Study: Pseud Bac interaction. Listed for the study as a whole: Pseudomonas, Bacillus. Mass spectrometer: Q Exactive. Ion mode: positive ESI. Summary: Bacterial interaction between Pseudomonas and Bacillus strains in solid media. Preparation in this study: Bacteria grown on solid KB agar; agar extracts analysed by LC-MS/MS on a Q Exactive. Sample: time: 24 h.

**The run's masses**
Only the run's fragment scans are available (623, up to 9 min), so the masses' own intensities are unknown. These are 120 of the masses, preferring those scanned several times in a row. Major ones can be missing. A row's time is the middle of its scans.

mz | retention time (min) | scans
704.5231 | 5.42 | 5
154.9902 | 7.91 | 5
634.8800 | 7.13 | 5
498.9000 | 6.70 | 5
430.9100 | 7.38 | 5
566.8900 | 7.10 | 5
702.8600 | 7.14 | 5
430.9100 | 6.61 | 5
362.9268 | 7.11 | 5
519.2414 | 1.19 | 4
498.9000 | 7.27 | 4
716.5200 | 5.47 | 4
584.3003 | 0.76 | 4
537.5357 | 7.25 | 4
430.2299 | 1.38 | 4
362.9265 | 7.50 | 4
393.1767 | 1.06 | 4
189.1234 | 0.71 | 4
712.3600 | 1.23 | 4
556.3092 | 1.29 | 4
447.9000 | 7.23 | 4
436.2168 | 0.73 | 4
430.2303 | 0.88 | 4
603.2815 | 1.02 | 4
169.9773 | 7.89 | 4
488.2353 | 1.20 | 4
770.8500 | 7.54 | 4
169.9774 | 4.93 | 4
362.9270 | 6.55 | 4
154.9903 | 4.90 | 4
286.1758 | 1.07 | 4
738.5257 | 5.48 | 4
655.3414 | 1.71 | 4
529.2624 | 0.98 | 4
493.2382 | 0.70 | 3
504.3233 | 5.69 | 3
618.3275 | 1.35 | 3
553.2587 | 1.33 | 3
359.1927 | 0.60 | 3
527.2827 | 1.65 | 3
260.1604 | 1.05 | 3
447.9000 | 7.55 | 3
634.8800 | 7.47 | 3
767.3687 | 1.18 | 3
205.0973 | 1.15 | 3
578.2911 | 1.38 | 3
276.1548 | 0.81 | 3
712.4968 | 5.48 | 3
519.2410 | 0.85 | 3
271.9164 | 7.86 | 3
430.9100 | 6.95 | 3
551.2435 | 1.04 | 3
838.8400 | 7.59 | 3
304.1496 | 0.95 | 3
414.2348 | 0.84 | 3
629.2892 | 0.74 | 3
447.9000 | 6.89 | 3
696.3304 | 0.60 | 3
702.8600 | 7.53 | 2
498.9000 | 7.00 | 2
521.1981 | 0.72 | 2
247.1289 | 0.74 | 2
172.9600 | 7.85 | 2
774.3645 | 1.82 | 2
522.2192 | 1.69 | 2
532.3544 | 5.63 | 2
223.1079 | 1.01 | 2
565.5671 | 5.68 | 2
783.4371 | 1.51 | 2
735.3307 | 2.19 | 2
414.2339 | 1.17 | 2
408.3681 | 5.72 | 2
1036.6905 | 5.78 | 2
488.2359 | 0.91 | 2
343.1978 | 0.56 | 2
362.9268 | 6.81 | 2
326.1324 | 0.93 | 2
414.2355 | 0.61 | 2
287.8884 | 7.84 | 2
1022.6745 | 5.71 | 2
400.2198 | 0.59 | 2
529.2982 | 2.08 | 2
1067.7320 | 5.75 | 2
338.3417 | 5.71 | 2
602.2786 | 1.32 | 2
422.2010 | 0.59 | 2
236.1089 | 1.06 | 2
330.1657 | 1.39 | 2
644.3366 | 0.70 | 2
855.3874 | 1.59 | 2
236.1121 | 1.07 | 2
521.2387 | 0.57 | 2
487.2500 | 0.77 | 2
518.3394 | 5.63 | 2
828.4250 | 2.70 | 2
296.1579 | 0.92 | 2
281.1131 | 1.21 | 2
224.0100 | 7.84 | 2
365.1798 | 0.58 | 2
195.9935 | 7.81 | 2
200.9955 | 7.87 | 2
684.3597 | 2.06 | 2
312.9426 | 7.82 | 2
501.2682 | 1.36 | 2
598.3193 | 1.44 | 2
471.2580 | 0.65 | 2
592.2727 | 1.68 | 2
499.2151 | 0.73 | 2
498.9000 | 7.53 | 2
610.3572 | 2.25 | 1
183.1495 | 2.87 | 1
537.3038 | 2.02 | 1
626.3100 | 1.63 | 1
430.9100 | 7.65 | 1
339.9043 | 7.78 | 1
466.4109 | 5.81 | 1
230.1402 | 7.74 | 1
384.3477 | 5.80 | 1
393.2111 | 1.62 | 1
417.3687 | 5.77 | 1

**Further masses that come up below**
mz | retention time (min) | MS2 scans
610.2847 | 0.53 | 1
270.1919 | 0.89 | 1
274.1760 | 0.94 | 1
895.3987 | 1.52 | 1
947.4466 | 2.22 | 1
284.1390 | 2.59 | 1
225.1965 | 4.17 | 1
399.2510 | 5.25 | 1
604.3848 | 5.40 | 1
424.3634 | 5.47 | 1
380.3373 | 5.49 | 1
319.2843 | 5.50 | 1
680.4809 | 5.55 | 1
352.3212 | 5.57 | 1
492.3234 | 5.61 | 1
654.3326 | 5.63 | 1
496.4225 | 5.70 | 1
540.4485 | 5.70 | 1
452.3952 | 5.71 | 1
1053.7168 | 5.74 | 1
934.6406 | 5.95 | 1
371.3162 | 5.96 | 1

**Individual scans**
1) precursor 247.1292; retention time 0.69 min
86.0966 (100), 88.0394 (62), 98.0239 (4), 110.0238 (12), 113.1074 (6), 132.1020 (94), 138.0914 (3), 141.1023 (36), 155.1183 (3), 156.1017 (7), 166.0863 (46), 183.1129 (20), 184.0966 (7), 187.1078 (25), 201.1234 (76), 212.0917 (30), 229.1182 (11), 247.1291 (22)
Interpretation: Putatively aspartylleucine (C10H18N2O5, [M+H]+): CC(C)CC(NC(=O)C(N)CC(=O)O)C(=O)O Stereochemistry is not determined. Compound class: Organic acids and derivatives > Carboxylic acids and derivatives.
Peak formulas, by exact mass:
247.1291 = C10H19N2O5+ precursor
229.1182 = C10H17N2O4+ (loss of H2O)
212.0917 = C10H14NO4+ (loss of H2O + NH3)
201.1234 = C9H17N2O3+ (loss of CH2O2)
187.1078 = C8H15N2O3+ (loss of C2H4O2)
184.0966 = C9H14NO3+ (loss of CH5NO2)
183.1129 = C9H15N2O2+ (loss of CH2O2 + H2O)
166.0863 = C9H12NO2+
156.1017 = C8H14NO2+ (loss of C2H5NO3)
155.1183 = C8H15N2O+ (loss of C2H4O4)
141.1023 = C7H13N2O+
132.1020 = C6H14NO2+
113.1074 = C6H13N2+
110.0238 = C5H4NO2+
98.0239 = C4H4NO2+
88.0394 = C3H6NO2+
86.0966 = C5H12N+

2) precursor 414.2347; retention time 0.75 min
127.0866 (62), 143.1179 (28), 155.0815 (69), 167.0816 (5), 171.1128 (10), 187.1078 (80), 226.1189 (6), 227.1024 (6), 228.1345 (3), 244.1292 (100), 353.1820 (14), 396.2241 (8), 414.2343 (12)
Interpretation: [M+H]+ of C18H31N5O6; probably CC(N)C(=O)NC(C(=O)NCC(=O)N1CCCC1C(=O)NC(C)C(=O)O)C(C)C or a near isomer. Class: Polypeptides.
Peak formulas, by exact mass:
414.2343 = C18H32N5O6+ precursor
396.2241 = C18H30N5O5+ (loss of H2O)
353.1820 = C16H25N4O5+ (loss of C2H7NO)
244.1292 = C10H18N3O4+
227.1024 = C10H15N2O4+
226.1189 = C10H16N3O3+
187.1078 = C8H15N2O3+
171.1128 = C8H15N2O2+
167.0816 = C8H11N2O2+
155.0815 = C7H11N2O2+
143.1179 = C7H15N2O+
127.0866 = C6H11N2O+

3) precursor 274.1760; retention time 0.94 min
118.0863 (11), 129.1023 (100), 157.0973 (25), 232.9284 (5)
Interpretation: Tentatively Gly-Val-Val, CC(C)C(NC(=O)C(NC(=O)CN)C(C)C)C(=O)O or a related isomer (C12H23N3O4, [M+H]+).
Peak formulas, by exact mass:
157.0973 = C7H13N2O2+
129.1023 = C6H13N2O+
118.0863 = C5H12NO2+

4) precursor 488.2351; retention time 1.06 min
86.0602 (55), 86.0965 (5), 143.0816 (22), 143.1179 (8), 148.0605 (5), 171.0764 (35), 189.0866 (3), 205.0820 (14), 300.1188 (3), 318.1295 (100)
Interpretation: Tentatively CC(C)CC(NC(=O)CN)C(=O)N1CC(O)CC1C(=O)NCC(=O)NC(CCC(=O)O)C(=O)O or a related isomer (C20H33N5O9, [M+H]+). Class: Carboxylic acids and derivatives.
Peak formulas, by exact mass:
318.1295 = C12H20N3O7+
205.0820 = C7H13N2O5+
171.0764 = C7H11N2O3+
148.0605 = C5H10NO4+
143.1179 = C7H15N2O+
143.0816 = C6H11N2O2+
86.0965 = C5H12N+
86.0602 = C4H8NO+
Chance of each structure for C20H33N5O9 [M+H]+:
CC(C)CC(NC(=O)CN)C(=O)N1CC(O)CC1C(=O)NCC(=O)NC(CCC(=O)O)C(=O)O (0.41)
CCC(C)C(NC(=O)CN)C(=O)N1CC(O)CC1C(=O)NCC(=O)NC(CCC(=O)O)C(=O)O (in silico) (0.04)
other (0.55)

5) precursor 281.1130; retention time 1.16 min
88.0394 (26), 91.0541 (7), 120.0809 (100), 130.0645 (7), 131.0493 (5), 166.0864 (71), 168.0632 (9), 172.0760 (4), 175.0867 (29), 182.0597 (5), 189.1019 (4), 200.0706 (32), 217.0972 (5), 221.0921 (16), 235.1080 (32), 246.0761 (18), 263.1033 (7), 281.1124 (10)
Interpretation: C13H16N2O5, seen as [M+H]+. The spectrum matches Asp-Phe, NC(CC(=O)O)C(=O)NC(Cc1ccccc1)C(=O)O (MSI level 2).
Peak formulas, by exact mass:
281.1124 = C13H17N2O5+ precursor
263.1033 = C13H15N2O4+ (loss of H2O)
246.0761 = C13H12NO4+ (loss of H2O + NH3)
235.1080 = C12H15N2O3+ (loss of CH2O2)
221.0921 = C11H13N2O3+ (piece *C(N)C(=O)NC(Cc1ccccc1)C(=O)O)
217.0972 = C12H13N2O2+ (loss of CH2O2 + H2O)
200.0706 = C12H10NO2+
189.1019 = C11H13N2O+ (loss of C2H4O4)
182.0597 = C12H8NO+
175.0867 = C10H11N2O+
172.0760 = C11H10NO+
166.0864 = C9H12NO2+ (piece *NC(Cc1ccccc1)C(=O)O)
131.0493 = C9H7O+
130.0645 = C9H8N+
120.0809 = C8H10N+ phenylalanine immonium
91.0541 = C7H7+ benzyl/tropylium
88.0394 = C3H6NO2+

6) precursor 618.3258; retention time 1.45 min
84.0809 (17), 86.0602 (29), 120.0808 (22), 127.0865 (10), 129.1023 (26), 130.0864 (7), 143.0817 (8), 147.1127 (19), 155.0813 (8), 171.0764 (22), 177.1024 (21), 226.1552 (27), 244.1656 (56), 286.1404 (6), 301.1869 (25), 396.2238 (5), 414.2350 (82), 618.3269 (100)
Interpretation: [M+H]+ of C29H43N7O8; probably NCCCCC(NC(=O)C1CCCN1C(=O)CNC(=O)C1CC(O)CN1C(=O)C(Cc1ccccc1)NC(=O)CN)C(=O)O or a near isomer. Class: Carboxylic acids and derivatives.
Peak formulas, by exact mass:
618.3269 = C29H44N7O8+ precursor
414.2350 = C18H32N5O6+
396.2238 = C18H30N5O5+
301.1869 = C13H25N4O4+
244.1656 = C11H22N3O3+
226.1552 = C11H20N3O2+
177.1024 = C10H13N2O+
171.0764 = C7H11N2O3+
155.0813 = C7H11N2O2+
147.1127 = C6H15N2O2+
143.0817 = C6H11N2O2+
130.0864 = C6H12NO2+
129.1023 = C6H13N2O+
127.0865 = C6H11N2O+
120.0808 = C8H10N+
86.0602 = C4H8NO+
84.0809 = C5H10N+

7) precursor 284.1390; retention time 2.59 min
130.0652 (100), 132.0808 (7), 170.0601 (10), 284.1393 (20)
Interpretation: [M+H]+ of C16H17N3O2: cyclo(L-Trp-L-Pro), O=C1NC(Cc2c[nH]c3ccccc23)C(=O)N2CCCC12, or an isomer much like it. Class: Carboxylic acids and derivatives.
Peak formulas, by exact mass:
284.1393 = C16H18N3O2+ precursor
170.0601 = C11H8NO+
132.0808 = C9H10N+
130.0652 = C9H8N+

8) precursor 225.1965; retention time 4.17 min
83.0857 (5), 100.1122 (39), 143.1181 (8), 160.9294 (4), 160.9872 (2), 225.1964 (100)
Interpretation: C13H24N2O, seen as [M+H]+; assigned to Dicyclohexylurea, O=C(NC1CCCCC1)NC1CCCCC1. Class: Organic carbonic acids and derivatives.
Peak formulas, by exact mass:
225.1964 = C13H25N2O+ precursor
143.1181 = C7H15N2O+ (piece *NC(=O)NC1CCCCC1)
100.1122 = C6H14N+ (piece *NC1CCCCC1)
83.0857 = C6H11+ (piece *C1CCCCC1)
Chance of each structure for C13H24N2O [M+H]+:
Dicyclohexylurea, O=C(NC1CCCCC1)NC1CCCCC1 (0.96)
other (0.04)

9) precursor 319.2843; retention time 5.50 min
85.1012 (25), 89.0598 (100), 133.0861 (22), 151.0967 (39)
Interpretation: [M+H]+ of C18H38O4; probably Triethylene Glycol Monododecyl Ether, CCCCCCCCCCCCOCCOCCOCCO or a near isomer. Class: Organooxygen compounds.
Peak formulas, by exact mass:
151.0967 = C6H15O4+
85.1012 = C6H13+

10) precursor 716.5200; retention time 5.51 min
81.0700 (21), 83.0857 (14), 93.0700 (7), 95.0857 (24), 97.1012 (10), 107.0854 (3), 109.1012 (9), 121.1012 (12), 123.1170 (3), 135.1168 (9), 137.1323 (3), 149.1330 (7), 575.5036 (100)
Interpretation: Lipid: PE 34:2 (C39H74NO8P, [M+H]+).
Peak formulas, by exact mass:
575.5036 = C37H67O4+
149.1330 = C11H17+
135.1168 = C10H15+
121.1012 = C9H13+
109.1012 = C8H13+
97.1012 = C7H13+
95.0857 = C7H11+
93.0700 = C7H9+
83.0857 = C6H11+
81.0700 = C6H9+

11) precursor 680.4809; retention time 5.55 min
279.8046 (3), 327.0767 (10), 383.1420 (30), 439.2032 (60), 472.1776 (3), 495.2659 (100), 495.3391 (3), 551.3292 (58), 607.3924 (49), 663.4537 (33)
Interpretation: [M+NH4]+ of C42H63O4P: Tris(2,4-di-tert-butylphenyl)phosphate, CC(C)(C)c1ccc(OP(=O)(Oc2ccc(C(C)(C)C)cc2C(C)(C)C)Oc2ccc(C(C)(C)C)cc2C(C)(C)C)c(C(C)(C)C)c1, or an isomer much like it. Class: Organic phosphoric acids and derivatives.
Peak formulas, by exact mass:
663.4537 = C42H64O4P+ (loss of NH3)
607.3924 = C38H56O4P+ (loss of C4H11N)
551.3292 = C34H48O4P+
495.2659 = C30H40O4P+
439.2032 = C26H32O4P+
383.1420 = C22H24O4P+
Chance of each structure for C42H63O4P [M+NH4]+:
Tris(2,4-di-tert-butylphenyl)phosphate, CC(C)(C)c1ccc(OP(=O)(Oc2ccc(C(C)(C)C)cc2C(C)(C)C)Oc2ccc(C(C)(C)C)cc2C(C)(C)C)c(C(C)(C)C)c1 (0.42)
other (0.58)

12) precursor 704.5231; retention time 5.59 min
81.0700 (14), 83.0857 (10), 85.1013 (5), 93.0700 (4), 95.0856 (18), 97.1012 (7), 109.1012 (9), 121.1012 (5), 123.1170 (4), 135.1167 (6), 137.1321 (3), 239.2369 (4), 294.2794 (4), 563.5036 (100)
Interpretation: Fragments are those of a phosphatidylethanolamine. Mass fits PE 33:1, C38H74NO8P, as [M+H]+.
Peak formulas, by exact mass:
563.5036 = C36H67O4+
294.2794 = C19H36NO+
135.1167 = C10H15+
121.1012 = C9H13+
109.1012 = C8H13+
97.1012 = C7H13+
95.0856 = C7H11+
85.1013 = C6H13+
83.0857 = C6H11+
81.0700 = C6H9+

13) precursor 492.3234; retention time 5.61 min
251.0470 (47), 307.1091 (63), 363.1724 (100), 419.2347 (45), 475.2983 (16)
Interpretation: [M+NH4]+ of C28H43O4P; best candidate, uncertain: bis(2,4-ditert-butylphenyl) hydrogen phosphate, CC(C)(C)c1ccc(OP(=O)(O)Oc2ccc(C(C)(C)C)cc2C(C)(C)C)c(C(C)(C)C)c1. Class: Organic phosphoric acids and derivatives.
Peak formulas, by exact mass:
475.2983 = C28H44O4P+ (loss of NH3)
419.2347 = C24H36O4P+ (loss of C4H11N)
363.1724 = C20H28O4P+
307.1091 = C16H20O4P+
251.0470 = C12H12O4P+
Chance of each structure for C28H43O4P [M+NH4]+:
bis(2,4-ditert-butylphenyl) hydrogen phosphate, CC(C)(C)c1ccc(OP(=O)(O)Oc2ccc(C(C)(C)C)cc2C(C)(C)C)c(C(C)(C)C)c1 (0.64)
bis(2,6-ditert-butylphenyl) hydrogen phosphate, CC(C)(C)c1cccc(C(C)(C)C)c1OP(=O)(O)Oc1c(C(C)(C)C)cccc1C(C)(C)C (0.04)
bis(3,5-ditert-butylphenyl) hydrogen phosphate, CC(C)(C)c1cc(OP(=O)(O)Oc2cc(C(C)(C)C)cc(C(C)(C)C)c2)cc(C(C)(C)C)c1 (0.03)
other (0.29)

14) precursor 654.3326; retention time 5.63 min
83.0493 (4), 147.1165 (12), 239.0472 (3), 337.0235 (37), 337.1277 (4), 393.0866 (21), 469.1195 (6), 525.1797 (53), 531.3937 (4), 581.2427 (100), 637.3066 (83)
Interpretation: [M+NH4]+ of C33H50O8P2; best candidate, uncertain: CC(C)(C)c1ccc(OP2(=O)OCC3(CO2)COP(=O)(Oc2ccc(C(C)(C)C)cc2C(C)(C)C)OC3)c(C(C)(C)C)c1. Class: Organic phosphoric acids and derivatives.
Peak formulas, by exact mass:
637.3066 = C33H51O8P2+ (loss of NH3)
581.2427 = C29H43O8P2+ (loss of C4H11N)
525.1797 = C25H35O8P2+
469.1195 = C21H27O8P2+
393.0866 = C15H23O8P2+
337.0235 = C11H15O8P2+
147.1165 = C11H15+
83.0493 = C5H7O+
Chance of each structure for C33H50O8P2 [M+NH4]+:
CC(C)(C)c1ccc(OP2(=O)OCC3(CO2)COP(=O)(Oc2ccc(C(C)(C)C)cc2C(C)(C)C)OC3)c(C(C)(C)C)c1 (0.66)
other (0.34)

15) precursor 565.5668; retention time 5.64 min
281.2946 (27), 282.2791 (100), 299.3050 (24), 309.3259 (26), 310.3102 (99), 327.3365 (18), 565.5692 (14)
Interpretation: [M+H]+ of C36H72N2O2; probably N-[2-(hexadecanoylamino)ethyl]octadecanamide, CCCCCCCCCCCCCCCCCC(=O)NCCNC(=O)CCCCCCCCCCCCCCC or a near isomer.
Peak formulas, by exact mass:
565.5692 = C36H73N2O2+ precursor
327.3365 = C20H43N2O+
310.3102 = C20H40NO+
309.3259 = C20H41N2+
299.3050 = C18H39N2O+
282.2791 = C18H36NO+
281.2946 = C18H37N2+

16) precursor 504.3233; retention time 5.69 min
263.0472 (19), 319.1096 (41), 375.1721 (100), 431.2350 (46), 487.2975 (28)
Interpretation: [M+NH4]+ of C29H43O4P; best candidate, uncertain: CC(C)(C)c1cc2c(c(C(C)(C)C)c1)OP(=O)(O)Oc1c(cc(C(C)(C)C)cc1C(C)(C)C)C2.
Peak formulas, by exact mass:
487.2975 = C29H44O4P+ (loss of NH3)
431.2350 = C25H36O4P+ (loss of C4H11N)
375.1721 = C21H28O4P+
319.1096 = C17H20O4P+
263.0472 = C13H12O4P+
Chance of each structure for C29H43O4P [M+NH4]+:
CC(C)(C)c1cc2c(c(C(C)(C)C)c1)OP(=O)(O)Oc1c(cc(C(C)(C)C)cc1C(C)(C)C)C2 (0.63)
other (0.37)

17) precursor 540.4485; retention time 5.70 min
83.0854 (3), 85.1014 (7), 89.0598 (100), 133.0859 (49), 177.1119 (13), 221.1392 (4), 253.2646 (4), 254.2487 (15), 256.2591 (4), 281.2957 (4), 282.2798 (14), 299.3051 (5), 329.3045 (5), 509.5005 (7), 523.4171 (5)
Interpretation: Tentatively CCCCCCCCCCCCCCOCCOCCOCCOCCOCCOCCOCCO or a related isomer (C28H58O8, [M+NH4]+). Class: Organooxygen compounds.
Peak formulas, by exact mass:
282.2798 = C18H36NO+
254.2487 = C16H32NO+
85.1014 = C6H13+

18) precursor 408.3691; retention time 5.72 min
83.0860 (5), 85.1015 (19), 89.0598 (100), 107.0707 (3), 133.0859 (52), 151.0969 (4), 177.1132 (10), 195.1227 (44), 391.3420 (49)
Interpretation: Tentatively 2-[2-[2-(2-tetradecoxyethoxy)ethoxy]ethoxy]ethanol, CCCCCCCCCCCCCCOCCOCCOCCOCCO or a related isomer (C22H46O5, [M+NH4]+).
Peak formulas, by exact mass:
391.3420 = C22H47O5+ (loss of NH3)
195.1227 = C8H19O5+
85.1015 = C6H13+
83.0860 = C6H11+

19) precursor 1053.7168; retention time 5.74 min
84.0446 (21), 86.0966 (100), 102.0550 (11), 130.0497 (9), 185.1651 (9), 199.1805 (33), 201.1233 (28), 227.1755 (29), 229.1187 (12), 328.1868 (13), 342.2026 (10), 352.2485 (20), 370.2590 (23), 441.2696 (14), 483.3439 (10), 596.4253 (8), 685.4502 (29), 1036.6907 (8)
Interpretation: Tentatively CCCCCCCCCCCCC1CC(=O)NC(CCC(=O)O)C(=O)NC(CC(C)C)C(=O)NC(CC(C)C)C(=O)NC(C(C)C)C(=O)NC(CC(=O)O)C(=O)NC(CC(C)C)C(=O)NC(CC(C)C)C(=O)O1 or a related isomer (C53H93N7O13, [M+NH4]+).
Peak formulas, by exact mass:
1036.6907 = C53H94N7O13+ (loss of NH3)
328.1868 = C15H26N3O5+
229.1187 = C10H17N2O4+
227.1755 = C12H23N2O2+
201.1233 = C9H17N2O3+
199.1805 = C11H23N2O+
185.1651 = C10H21N2O+
130.0497 = C5H8NO3+
102.0550 = C4H8NO2+
86.0966 = C5H12N+
84.0446 = C4H6NO+
Chance of each structure for C53H93N7O13 [M+NH4]+:
CCCCCCCCCCCCC1CC(=O)NC(CCC(=O)O)C(=O)NC(CC(C)C)C(=O)NC(CC(C)C)C(=O)NC(C(C)C)C(=O)NC(CC(=O)O)C(=O)NC(CC(C)C)C(=O)NC(CC(C)C)C(=O)O1 (0.06)
Surfactin C, CC(C)CCCCCCCCCC1CC(O)=NC(CCC(=O)O)C(O)=NC(CC(C)C)C(O)=NC(CC(C)C)C(O)=NC(C(C)C)C(O)=NC(CC(=O)O)C(O)=NC(CC(C)C)C(O)=NC(CC(C)C)C(=O)O1 (0.06)
other (0.88)

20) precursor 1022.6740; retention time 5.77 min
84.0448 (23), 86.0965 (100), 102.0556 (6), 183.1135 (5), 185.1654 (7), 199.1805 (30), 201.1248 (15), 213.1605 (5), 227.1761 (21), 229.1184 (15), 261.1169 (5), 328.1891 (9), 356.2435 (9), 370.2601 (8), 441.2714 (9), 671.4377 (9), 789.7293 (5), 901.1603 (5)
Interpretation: Tentative: Surfactin B (C52H91N7O13, [M+H]+), CC(C)CCCCCCCCC1CC(=O)NC(CCC(=O)O)C(=O)NC(CC(C)C)C(=O)NC(CC(C)C)C(=O)NC(C(C)C)C(=O)NC(CC(=O)O)C(=O)NC(CC(C)C)C(=O)NC(CC(C)C)C(=O)O1, or a close isomer. The spectrum does not place double bonds or branches. (Organic acids and derivatives / Peptidomimetics).
Peak formulas, by exact mass:
328.1891 = C16H22N7O+
229.1184 = C10H17N2O4+
227.1761 = C12H23N2O2+
213.1605 = C11H21N2O2+
199.1805 = C11H23N2O+
185.1654 = C10H21N2O+
183.1135 = C9H15N2O2+
102.0556 = C4H8NO2+
86.0965 = C5H12N+
84.0448 = C4H6NO+

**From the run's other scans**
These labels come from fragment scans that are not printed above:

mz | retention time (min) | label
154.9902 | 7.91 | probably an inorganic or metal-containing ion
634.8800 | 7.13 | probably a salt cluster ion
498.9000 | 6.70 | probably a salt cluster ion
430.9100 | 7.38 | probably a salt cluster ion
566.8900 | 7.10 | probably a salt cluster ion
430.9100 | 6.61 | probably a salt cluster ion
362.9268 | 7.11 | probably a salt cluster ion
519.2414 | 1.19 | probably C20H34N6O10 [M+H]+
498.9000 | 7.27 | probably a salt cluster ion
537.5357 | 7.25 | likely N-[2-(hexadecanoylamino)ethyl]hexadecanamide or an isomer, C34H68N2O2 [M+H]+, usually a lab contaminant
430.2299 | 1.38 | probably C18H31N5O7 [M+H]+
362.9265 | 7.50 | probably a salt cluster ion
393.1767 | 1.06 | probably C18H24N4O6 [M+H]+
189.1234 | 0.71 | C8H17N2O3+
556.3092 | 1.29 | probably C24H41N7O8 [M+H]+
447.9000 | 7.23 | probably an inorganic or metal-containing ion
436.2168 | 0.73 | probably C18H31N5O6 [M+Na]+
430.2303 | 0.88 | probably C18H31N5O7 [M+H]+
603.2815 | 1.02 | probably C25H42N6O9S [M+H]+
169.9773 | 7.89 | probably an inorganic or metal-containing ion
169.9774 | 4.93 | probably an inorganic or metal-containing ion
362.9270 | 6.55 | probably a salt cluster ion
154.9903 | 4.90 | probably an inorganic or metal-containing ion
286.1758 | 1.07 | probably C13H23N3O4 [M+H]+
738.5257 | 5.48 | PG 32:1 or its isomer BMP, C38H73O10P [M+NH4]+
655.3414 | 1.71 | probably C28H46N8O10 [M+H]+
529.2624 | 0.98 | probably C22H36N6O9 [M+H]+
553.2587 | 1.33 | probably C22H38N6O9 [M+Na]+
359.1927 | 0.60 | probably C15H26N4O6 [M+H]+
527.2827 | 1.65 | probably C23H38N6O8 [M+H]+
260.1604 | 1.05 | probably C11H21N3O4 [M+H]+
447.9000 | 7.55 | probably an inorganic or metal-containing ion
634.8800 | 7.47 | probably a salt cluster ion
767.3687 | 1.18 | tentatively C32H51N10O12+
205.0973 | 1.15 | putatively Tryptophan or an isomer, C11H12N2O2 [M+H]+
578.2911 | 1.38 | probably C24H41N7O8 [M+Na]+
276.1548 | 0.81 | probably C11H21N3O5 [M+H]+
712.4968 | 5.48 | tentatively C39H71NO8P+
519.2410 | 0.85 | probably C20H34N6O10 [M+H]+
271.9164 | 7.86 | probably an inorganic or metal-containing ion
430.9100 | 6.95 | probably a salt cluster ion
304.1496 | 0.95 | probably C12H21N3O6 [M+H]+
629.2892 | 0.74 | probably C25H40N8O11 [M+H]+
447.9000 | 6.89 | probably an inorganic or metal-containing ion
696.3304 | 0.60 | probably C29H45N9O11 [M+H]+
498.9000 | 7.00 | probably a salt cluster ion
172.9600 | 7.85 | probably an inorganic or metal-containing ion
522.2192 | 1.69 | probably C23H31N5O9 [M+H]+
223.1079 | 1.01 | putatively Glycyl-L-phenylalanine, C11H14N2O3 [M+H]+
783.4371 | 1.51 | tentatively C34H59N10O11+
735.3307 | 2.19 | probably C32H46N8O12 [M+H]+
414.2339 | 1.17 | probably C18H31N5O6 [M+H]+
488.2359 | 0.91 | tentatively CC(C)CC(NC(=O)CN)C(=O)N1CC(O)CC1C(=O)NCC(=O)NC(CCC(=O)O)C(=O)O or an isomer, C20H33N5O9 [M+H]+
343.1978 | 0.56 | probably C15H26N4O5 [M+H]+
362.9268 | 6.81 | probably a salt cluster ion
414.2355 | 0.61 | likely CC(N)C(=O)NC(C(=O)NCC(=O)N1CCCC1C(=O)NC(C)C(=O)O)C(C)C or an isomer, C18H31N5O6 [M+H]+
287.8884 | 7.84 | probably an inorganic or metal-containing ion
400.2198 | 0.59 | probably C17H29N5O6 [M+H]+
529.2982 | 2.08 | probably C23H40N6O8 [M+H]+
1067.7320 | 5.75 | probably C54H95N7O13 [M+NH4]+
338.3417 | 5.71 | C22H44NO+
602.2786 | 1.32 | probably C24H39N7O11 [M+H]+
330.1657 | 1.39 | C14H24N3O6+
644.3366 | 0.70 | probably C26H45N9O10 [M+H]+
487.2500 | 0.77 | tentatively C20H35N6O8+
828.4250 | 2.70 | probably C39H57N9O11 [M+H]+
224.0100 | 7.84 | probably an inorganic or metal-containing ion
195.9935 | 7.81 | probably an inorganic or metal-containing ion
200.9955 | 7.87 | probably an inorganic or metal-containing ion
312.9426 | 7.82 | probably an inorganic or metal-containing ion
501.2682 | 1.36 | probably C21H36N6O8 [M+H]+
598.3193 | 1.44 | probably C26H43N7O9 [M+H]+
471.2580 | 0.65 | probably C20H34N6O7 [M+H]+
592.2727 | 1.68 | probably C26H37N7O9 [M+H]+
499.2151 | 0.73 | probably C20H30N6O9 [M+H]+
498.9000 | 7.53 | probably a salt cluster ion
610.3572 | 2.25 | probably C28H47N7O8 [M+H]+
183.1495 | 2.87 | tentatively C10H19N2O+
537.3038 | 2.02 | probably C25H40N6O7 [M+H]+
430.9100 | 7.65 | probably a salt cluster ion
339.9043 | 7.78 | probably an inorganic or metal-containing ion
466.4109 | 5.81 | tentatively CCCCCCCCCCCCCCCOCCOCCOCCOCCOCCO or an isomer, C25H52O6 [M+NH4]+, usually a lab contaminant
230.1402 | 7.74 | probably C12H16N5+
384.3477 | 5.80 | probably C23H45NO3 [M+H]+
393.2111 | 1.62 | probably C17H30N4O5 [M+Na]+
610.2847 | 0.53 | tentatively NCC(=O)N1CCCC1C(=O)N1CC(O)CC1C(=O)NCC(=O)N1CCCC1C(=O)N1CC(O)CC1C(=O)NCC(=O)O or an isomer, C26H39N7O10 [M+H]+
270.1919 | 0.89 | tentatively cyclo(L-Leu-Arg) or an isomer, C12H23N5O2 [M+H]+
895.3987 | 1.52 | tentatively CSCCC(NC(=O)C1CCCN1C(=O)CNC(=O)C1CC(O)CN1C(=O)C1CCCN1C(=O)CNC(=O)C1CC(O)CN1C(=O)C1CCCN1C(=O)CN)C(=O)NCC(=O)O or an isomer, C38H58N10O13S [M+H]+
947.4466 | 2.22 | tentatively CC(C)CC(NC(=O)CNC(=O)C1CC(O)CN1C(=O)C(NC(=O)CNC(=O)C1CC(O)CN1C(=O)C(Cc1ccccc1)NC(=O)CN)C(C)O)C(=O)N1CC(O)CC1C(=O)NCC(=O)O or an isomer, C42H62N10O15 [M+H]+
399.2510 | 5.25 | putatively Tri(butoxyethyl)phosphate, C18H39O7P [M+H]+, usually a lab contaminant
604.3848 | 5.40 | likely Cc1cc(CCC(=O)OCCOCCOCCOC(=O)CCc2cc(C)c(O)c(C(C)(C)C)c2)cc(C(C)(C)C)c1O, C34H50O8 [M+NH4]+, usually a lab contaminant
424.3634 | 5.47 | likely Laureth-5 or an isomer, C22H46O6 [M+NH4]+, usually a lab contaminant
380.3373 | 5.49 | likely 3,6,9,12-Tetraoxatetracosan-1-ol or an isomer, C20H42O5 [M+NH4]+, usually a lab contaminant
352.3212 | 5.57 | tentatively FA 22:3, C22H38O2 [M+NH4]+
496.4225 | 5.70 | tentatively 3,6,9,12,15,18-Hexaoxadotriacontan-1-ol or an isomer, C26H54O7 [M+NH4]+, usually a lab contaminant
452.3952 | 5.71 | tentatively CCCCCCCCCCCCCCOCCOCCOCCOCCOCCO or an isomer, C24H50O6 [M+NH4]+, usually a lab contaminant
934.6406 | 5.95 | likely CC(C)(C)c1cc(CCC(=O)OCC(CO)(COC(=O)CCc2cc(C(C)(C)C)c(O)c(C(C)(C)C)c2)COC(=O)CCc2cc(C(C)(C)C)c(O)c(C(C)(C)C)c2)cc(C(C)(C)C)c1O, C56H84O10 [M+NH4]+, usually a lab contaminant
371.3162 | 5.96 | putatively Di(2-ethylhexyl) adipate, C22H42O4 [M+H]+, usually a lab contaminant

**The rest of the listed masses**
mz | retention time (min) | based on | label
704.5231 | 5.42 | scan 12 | PE 33:1, C38H74NO8P [M+H]+
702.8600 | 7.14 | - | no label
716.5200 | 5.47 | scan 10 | PE 34:2, C39H74NO8P [M+H]+
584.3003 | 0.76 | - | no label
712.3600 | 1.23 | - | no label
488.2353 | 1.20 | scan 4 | tentatively CC(C)CC(NC(=O)CN)C(=O)N1CC(O)CC1C(=O)NCC(=O)NC(CCC(=O)O)C(=O)O or an isomer, C20H33N5O9 [M+H]+
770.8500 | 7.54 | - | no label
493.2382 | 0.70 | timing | probably [M+Na]+ of the molecule that gives 471.2580 (C20H34N6O7)
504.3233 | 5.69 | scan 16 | tentatively CC(C)(C)c1cc2c(c(C(C)(C)C)c1)OP(=O)(O)Oc1c(cc(C(C)(C)C)cc1C(C)(C)C)C2, C29H43O4P [M+NH4]+, usually a lab contaminant
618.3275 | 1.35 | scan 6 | likely NCCCCC(NC(=O)C1CCCN1C(=O)CNC(=O)C1CC(O)CN1C(=O)C(Cc1ccccc1)NC(=O)CN)C(=O)O or an isomer, C29H43N7O8 [M+H]+
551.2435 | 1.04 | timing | probably [M+Na]+ of the molecule that gives 529.2624 (C22H36N6O9)
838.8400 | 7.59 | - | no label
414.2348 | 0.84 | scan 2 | likely CC(N)C(=O)NC(C(=O)NCC(=O)N1CCCC1C(=O)NC(C)C(=O)O)C(C)C or an isomer, C18H31N5O6 [M+H]+
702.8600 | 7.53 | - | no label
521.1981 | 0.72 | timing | probably [M+Na]+ of the molecule that gives 499.2151 (C20H30N6O9)
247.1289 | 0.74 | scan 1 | putatively aspartylleucine or an isomer, C10H18N2O5 [M+H]+
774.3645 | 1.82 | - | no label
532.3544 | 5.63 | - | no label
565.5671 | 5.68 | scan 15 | likely N-[2-(hexadecanoylamino)ethyl]octadecanamide or an isomer, C36H72N2O2 [M+H]+, usually a lab contaminant
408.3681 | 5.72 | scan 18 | tentatively 2-[2-[2-(2-tetradecoxyethoxy)ethoxy]ethoxy]ethanol or an isomer, C22H46O5 [M+NH4]+, usually a lab contaminant
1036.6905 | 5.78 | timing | probably [M+H]+ of the molecule that gives 1053.7168 (C53H93N7O13)
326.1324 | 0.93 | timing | probably [M+Na]+ of the molecule that gives 304.1496 (C12H21N3O6)
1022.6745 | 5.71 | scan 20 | tentatively Surfactin B or an isomer, C52H91N7O13 [M+H]+
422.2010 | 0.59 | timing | probably [M+Na]+ of the molecule that gives 400.2198 (C17H29N5O6)
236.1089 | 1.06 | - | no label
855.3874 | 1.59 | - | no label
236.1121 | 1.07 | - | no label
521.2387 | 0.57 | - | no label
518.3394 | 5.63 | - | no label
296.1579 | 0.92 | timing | probably [M+Na]+ of the molecule that gives 274.1760 (tentatively Gly-Val-Val or an isomer)
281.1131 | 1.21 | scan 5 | putatively Asp-Phe, C13H16N2O5 [M+H]+
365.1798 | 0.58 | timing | probably [M+Na]+ of the molecule that gives 343.1978 (C15H26N4O5)
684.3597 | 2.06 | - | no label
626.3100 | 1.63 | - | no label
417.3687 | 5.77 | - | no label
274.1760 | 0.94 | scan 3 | tentatively Gly-Val-Val or an isomer, C12H23N3O4 [M+H]+
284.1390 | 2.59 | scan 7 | cyclo(L-Trp-L-Pro) or an isomer, C16H17N3O2 [M+H]+
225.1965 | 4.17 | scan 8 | Dicyclohexylurea, C13H24N2O [M+H]+, usually a lab contaminant
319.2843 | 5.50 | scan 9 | likely Triethylene Glycol Monododecyl Ether or an isomer, C18H38O4 [M+H]+, usually a lab contaminant
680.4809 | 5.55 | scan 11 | Tris(2,4-di-tert-butylphenyl)phosphate or an isomer, C42H63O4P [M+NH4]+, usually a lab contaminant
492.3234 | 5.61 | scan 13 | tentatively bis(2,4-ditert-butylphenyl) hydrogen phosphate, C28H43O4P [M+NH4]+, usually a lab contaminant
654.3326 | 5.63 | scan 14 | tentatively CC(C)(C)c1ccc(OP2(=O)OCC3(CO2)COP(=O)(Oc2ccc(C(C)(C)C)cc2C(C)(C)C)OC3)c(C(C)(C)C)c1, C33H50O8P2 [M+NH4]+, usually a lab contaminant
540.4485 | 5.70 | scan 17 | tentatively CCCCCCCCCCCCCCOCCOCCOCCOCCOCCOCCOCCO or an isomer, C28H58O8 [M+NH4]+, usually a lab contaminant
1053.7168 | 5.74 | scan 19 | tentatively CCCCCCCCCCCCC1CC(=O)NC(CCC(=O)O)C(=O)NC(CC(C)C)C(=O)NC(CC(C)C)C(=O)NC(C(C)C)C(=O)NC(CC(=O)O)C(=O)NC(CC(C)C)C(=O)NC(CC(C)C)C(=O)O1 or an isomer, C53H93N7O13 [M+NH4]+

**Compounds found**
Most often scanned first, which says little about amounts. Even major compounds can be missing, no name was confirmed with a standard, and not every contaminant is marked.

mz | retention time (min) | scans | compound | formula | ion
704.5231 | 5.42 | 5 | PE 33:1 | C38H74NO8P | [M+H]+
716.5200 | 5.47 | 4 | PE 34:2 | C39H74NO8P | [M+H]+
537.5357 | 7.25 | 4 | likely N-[2-(hexadecanoylamino)ethyl]hexadecanamide or an isomer, usually a lab contaminant | C34H68N2O2 | [M+H]+
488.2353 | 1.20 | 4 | tentatively CC(C)CC(NC(=O)CN)C(=O)N1CC(O)CC1C(=O)NCC(=O)NC(CCC(=O)O)C(=O)O or an isomer | C20H33N5O9 | [M+H]+
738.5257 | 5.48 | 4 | PG 32:1 or its isomer BMP | C38H73O10P | [M+NH4]+
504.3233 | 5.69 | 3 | tentatively CC(C)(C)c1cc2c(c(C(C)(C)C)c1)OP(=O)(O)Oc1c(cc(C(C)(C)C)cc1C(C)(C)C)C2, usually a lab contaminant | C29H43O4P | [M+NH4]+
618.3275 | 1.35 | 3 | likely NCCCCC(NC(=O)C1CCCN1C(=O)CNC(=O)C1CC(O)CN1C(=O)C(Cc1ccccc1)NC(=O)CN)C(=O)O or an isomer | C29H43N7O8 | [M+H]+
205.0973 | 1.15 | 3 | putatively Tryptophan or an isomer | C11H12N2O2 | [M+H]+
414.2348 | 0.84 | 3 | likely CC(N)C(=O)NC(C(=O)NCC(=O)N1CCCC1C(=O)NC(C)C(=O)O)C(C)C or an isomer | C18H31N5O6 | [M+H]+
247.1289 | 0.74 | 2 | putatively aspartylleucine or an isomer | C10H18N2O5 | [M+H]+
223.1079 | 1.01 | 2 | putatively Glycyl-L-phenylalanine | C11H14N2O3 | [M+H]+
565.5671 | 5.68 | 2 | likely N-[2-(hexadecanoylamino)ethyl]octadecanamide or an isomer, usually a lab contaminant | C36H72N2O2 | [M+H]+
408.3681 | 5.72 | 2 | tentatively 2-[2-[2-(2-tetradecoxyethoxy)ethoxy]ethoxy]ethanol or an isomer, usually a lab contaminant | C22H46O5 | [M+NH4]+
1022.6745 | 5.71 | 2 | tentatively Surfactin B or an isomer | C52H91N7O13 | [M+H]+
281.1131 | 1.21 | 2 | putatively Asp-Phe | C13H16N2O5 | [M+H]+
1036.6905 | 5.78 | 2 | tentatively CCCCCCCCCCCCC1CC(=O)NC(CCC(=O)O)C(=O)NC(CC(C)C)C(=O)NC(CC(C)C)C(=O)NC(C(C)C)C(=O)NC(CC(=O)O)C(=O)NC(CC(C)C)C(=O)NC(CC(C)C)C(=O)O1 or an isomer | C53H93N7O13 | probably [M+H]+
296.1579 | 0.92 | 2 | tentatively Gly-Val-Val or an isomer | C12H23N3O4 | probably [M+Na]+
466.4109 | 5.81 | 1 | tentatively CCCCCCCCCCCCCCCOCCOCCOCCOCCOCCO or an isomer, usually a lab contaminant | C25H52O6 | [M+NH4]+
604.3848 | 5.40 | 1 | likely Cc1cc(CCC(=O)OCCOCCOCCOC(=O)CCc2cc(C)c(O)c(C(C)(C)C)c2)cc(C(C)(C)C)c1O, usually a lab contaminant | C34H50O8 | [M+NH4]+
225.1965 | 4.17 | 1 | Dicyclohexylurea, usually a lab contaminant | C13H24N2O | [M+H]+
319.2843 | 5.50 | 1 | likely Triethylene Glycol Monododecyl Ether or an isomer, usually a lab contaminant | C18H38O4 | [M+H]+
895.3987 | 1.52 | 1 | tentatively CSCCC(NC(=O)C1CCCN1C(=O)CNC(=O)C1CC(O)CN1C(=O)C1CCCN1C(=O)CNC(=O)C1CC(O)CN1C(=O)C1CCCN1C(=O)CN)C(=O)NCC(=O)O or an isomer | C38H58N10O13S | [M+H]+
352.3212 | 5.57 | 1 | tentatively FA 22:3 | C22H38O2 | [M+NH4]+
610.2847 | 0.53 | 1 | tentatively NCC(=O)N1CCCC1C(=O)N1CC(O)CC1C(=O)NCC(=O)N1CCCC1C(=O)N1CC(O)CC1C(=O)NCC(=O)O or an isomer | C26H39N7O10 | [M+H]+
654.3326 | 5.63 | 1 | tentatively CC(C)(C)c1ccc(OP2(=O)OCC3(CO2)COP(=O)(Oc2ccc(C(C)(C)C)cc2C(C)(C)C)OC3)c(C(C)(C)C)c1, usually a lab contaminant | C33H50O8P2 | [M+NH4]+
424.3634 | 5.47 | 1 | likely Laureth-5 or an isomer, usually a lab contaminant | C22H46O6 | [M+NH4]+
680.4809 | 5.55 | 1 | Tris(2,4-di-tert-butylphenyl)phosphate or an isomer, usually a lab contaminant | C42H63O4P | [M+NH4]+
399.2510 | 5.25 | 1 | putatively Tri(butoxyethyl)phosphate, usually a lab contaminant | C18H39O7P | [M+H]+
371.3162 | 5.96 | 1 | putatively Di(2-ethylhexyl) adipate, usually a lab contaminant | C22H42O4 | [M+H]+
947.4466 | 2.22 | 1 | tentatively CC(C)CC(NC(=O)CNC(=O)C1CC(O)CN1C(=O)C(NC(=O)CNC(=O)C1CC(O)CN1C(=O)C(Cc1ccccc1)NC(=O)CN)C(C)O)C(=O)N1CC(O)CC1C(=O)NCC(=O)O or an isomer | C42H62N10O15 | [M+H]+
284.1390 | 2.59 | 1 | cyclo(L-Trp-L-Pro) or an isomer | C16H17N3O2 | [M+H]+
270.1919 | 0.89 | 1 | tentatively cyclo(L-Leu-Arg) or an isomer | C12H23N5O2 | [M+H]+
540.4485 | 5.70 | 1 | tentatively CCCCCCCCCCCCCCOCCOCCOCCOCCOCCOCCOCCO or an isomer, usually a lab contaminant | C28H58O8 | [M+NH4]+
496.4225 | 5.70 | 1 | tentatively 3,6,9,12,15,18-Hexaoxadotriacontan-1-ol or an isomer, usually a lab contaminant | C26H54O7 | [M+NH4]+
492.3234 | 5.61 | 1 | tentatively bis(2,4-ditert-butylphenyl) hydrogen phosphate, usually a lab contaminant | C28H43O4P | [M+NH4]+
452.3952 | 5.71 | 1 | tentatively CCCCCCCCCCCCCCOCCOCCOCCOCCOCCO or an isomer, usually a lab contaminant | C24H50O6 | [M+NH4]+
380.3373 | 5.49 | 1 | likely 3,6,9,12-Tetraoxatetracosan-1-ol or an isomer, usually a lab contaminant | C20H42O5 | [M+NH4]+
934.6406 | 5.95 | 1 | likely CC(C)(C)c1cc(CCC(=O)OCC(CO)(COC(=O)CCc2cc(C(C)(C)C)c(O)c(C(C)(C)C)c2)COC(=O)CCc2cc(C(C)(C)C)c(O)c(C(C)(C)C)c2)cc(C(C)(C)C)c1O, usually a lab contaminant | C56H84O10 | [M+NH4]+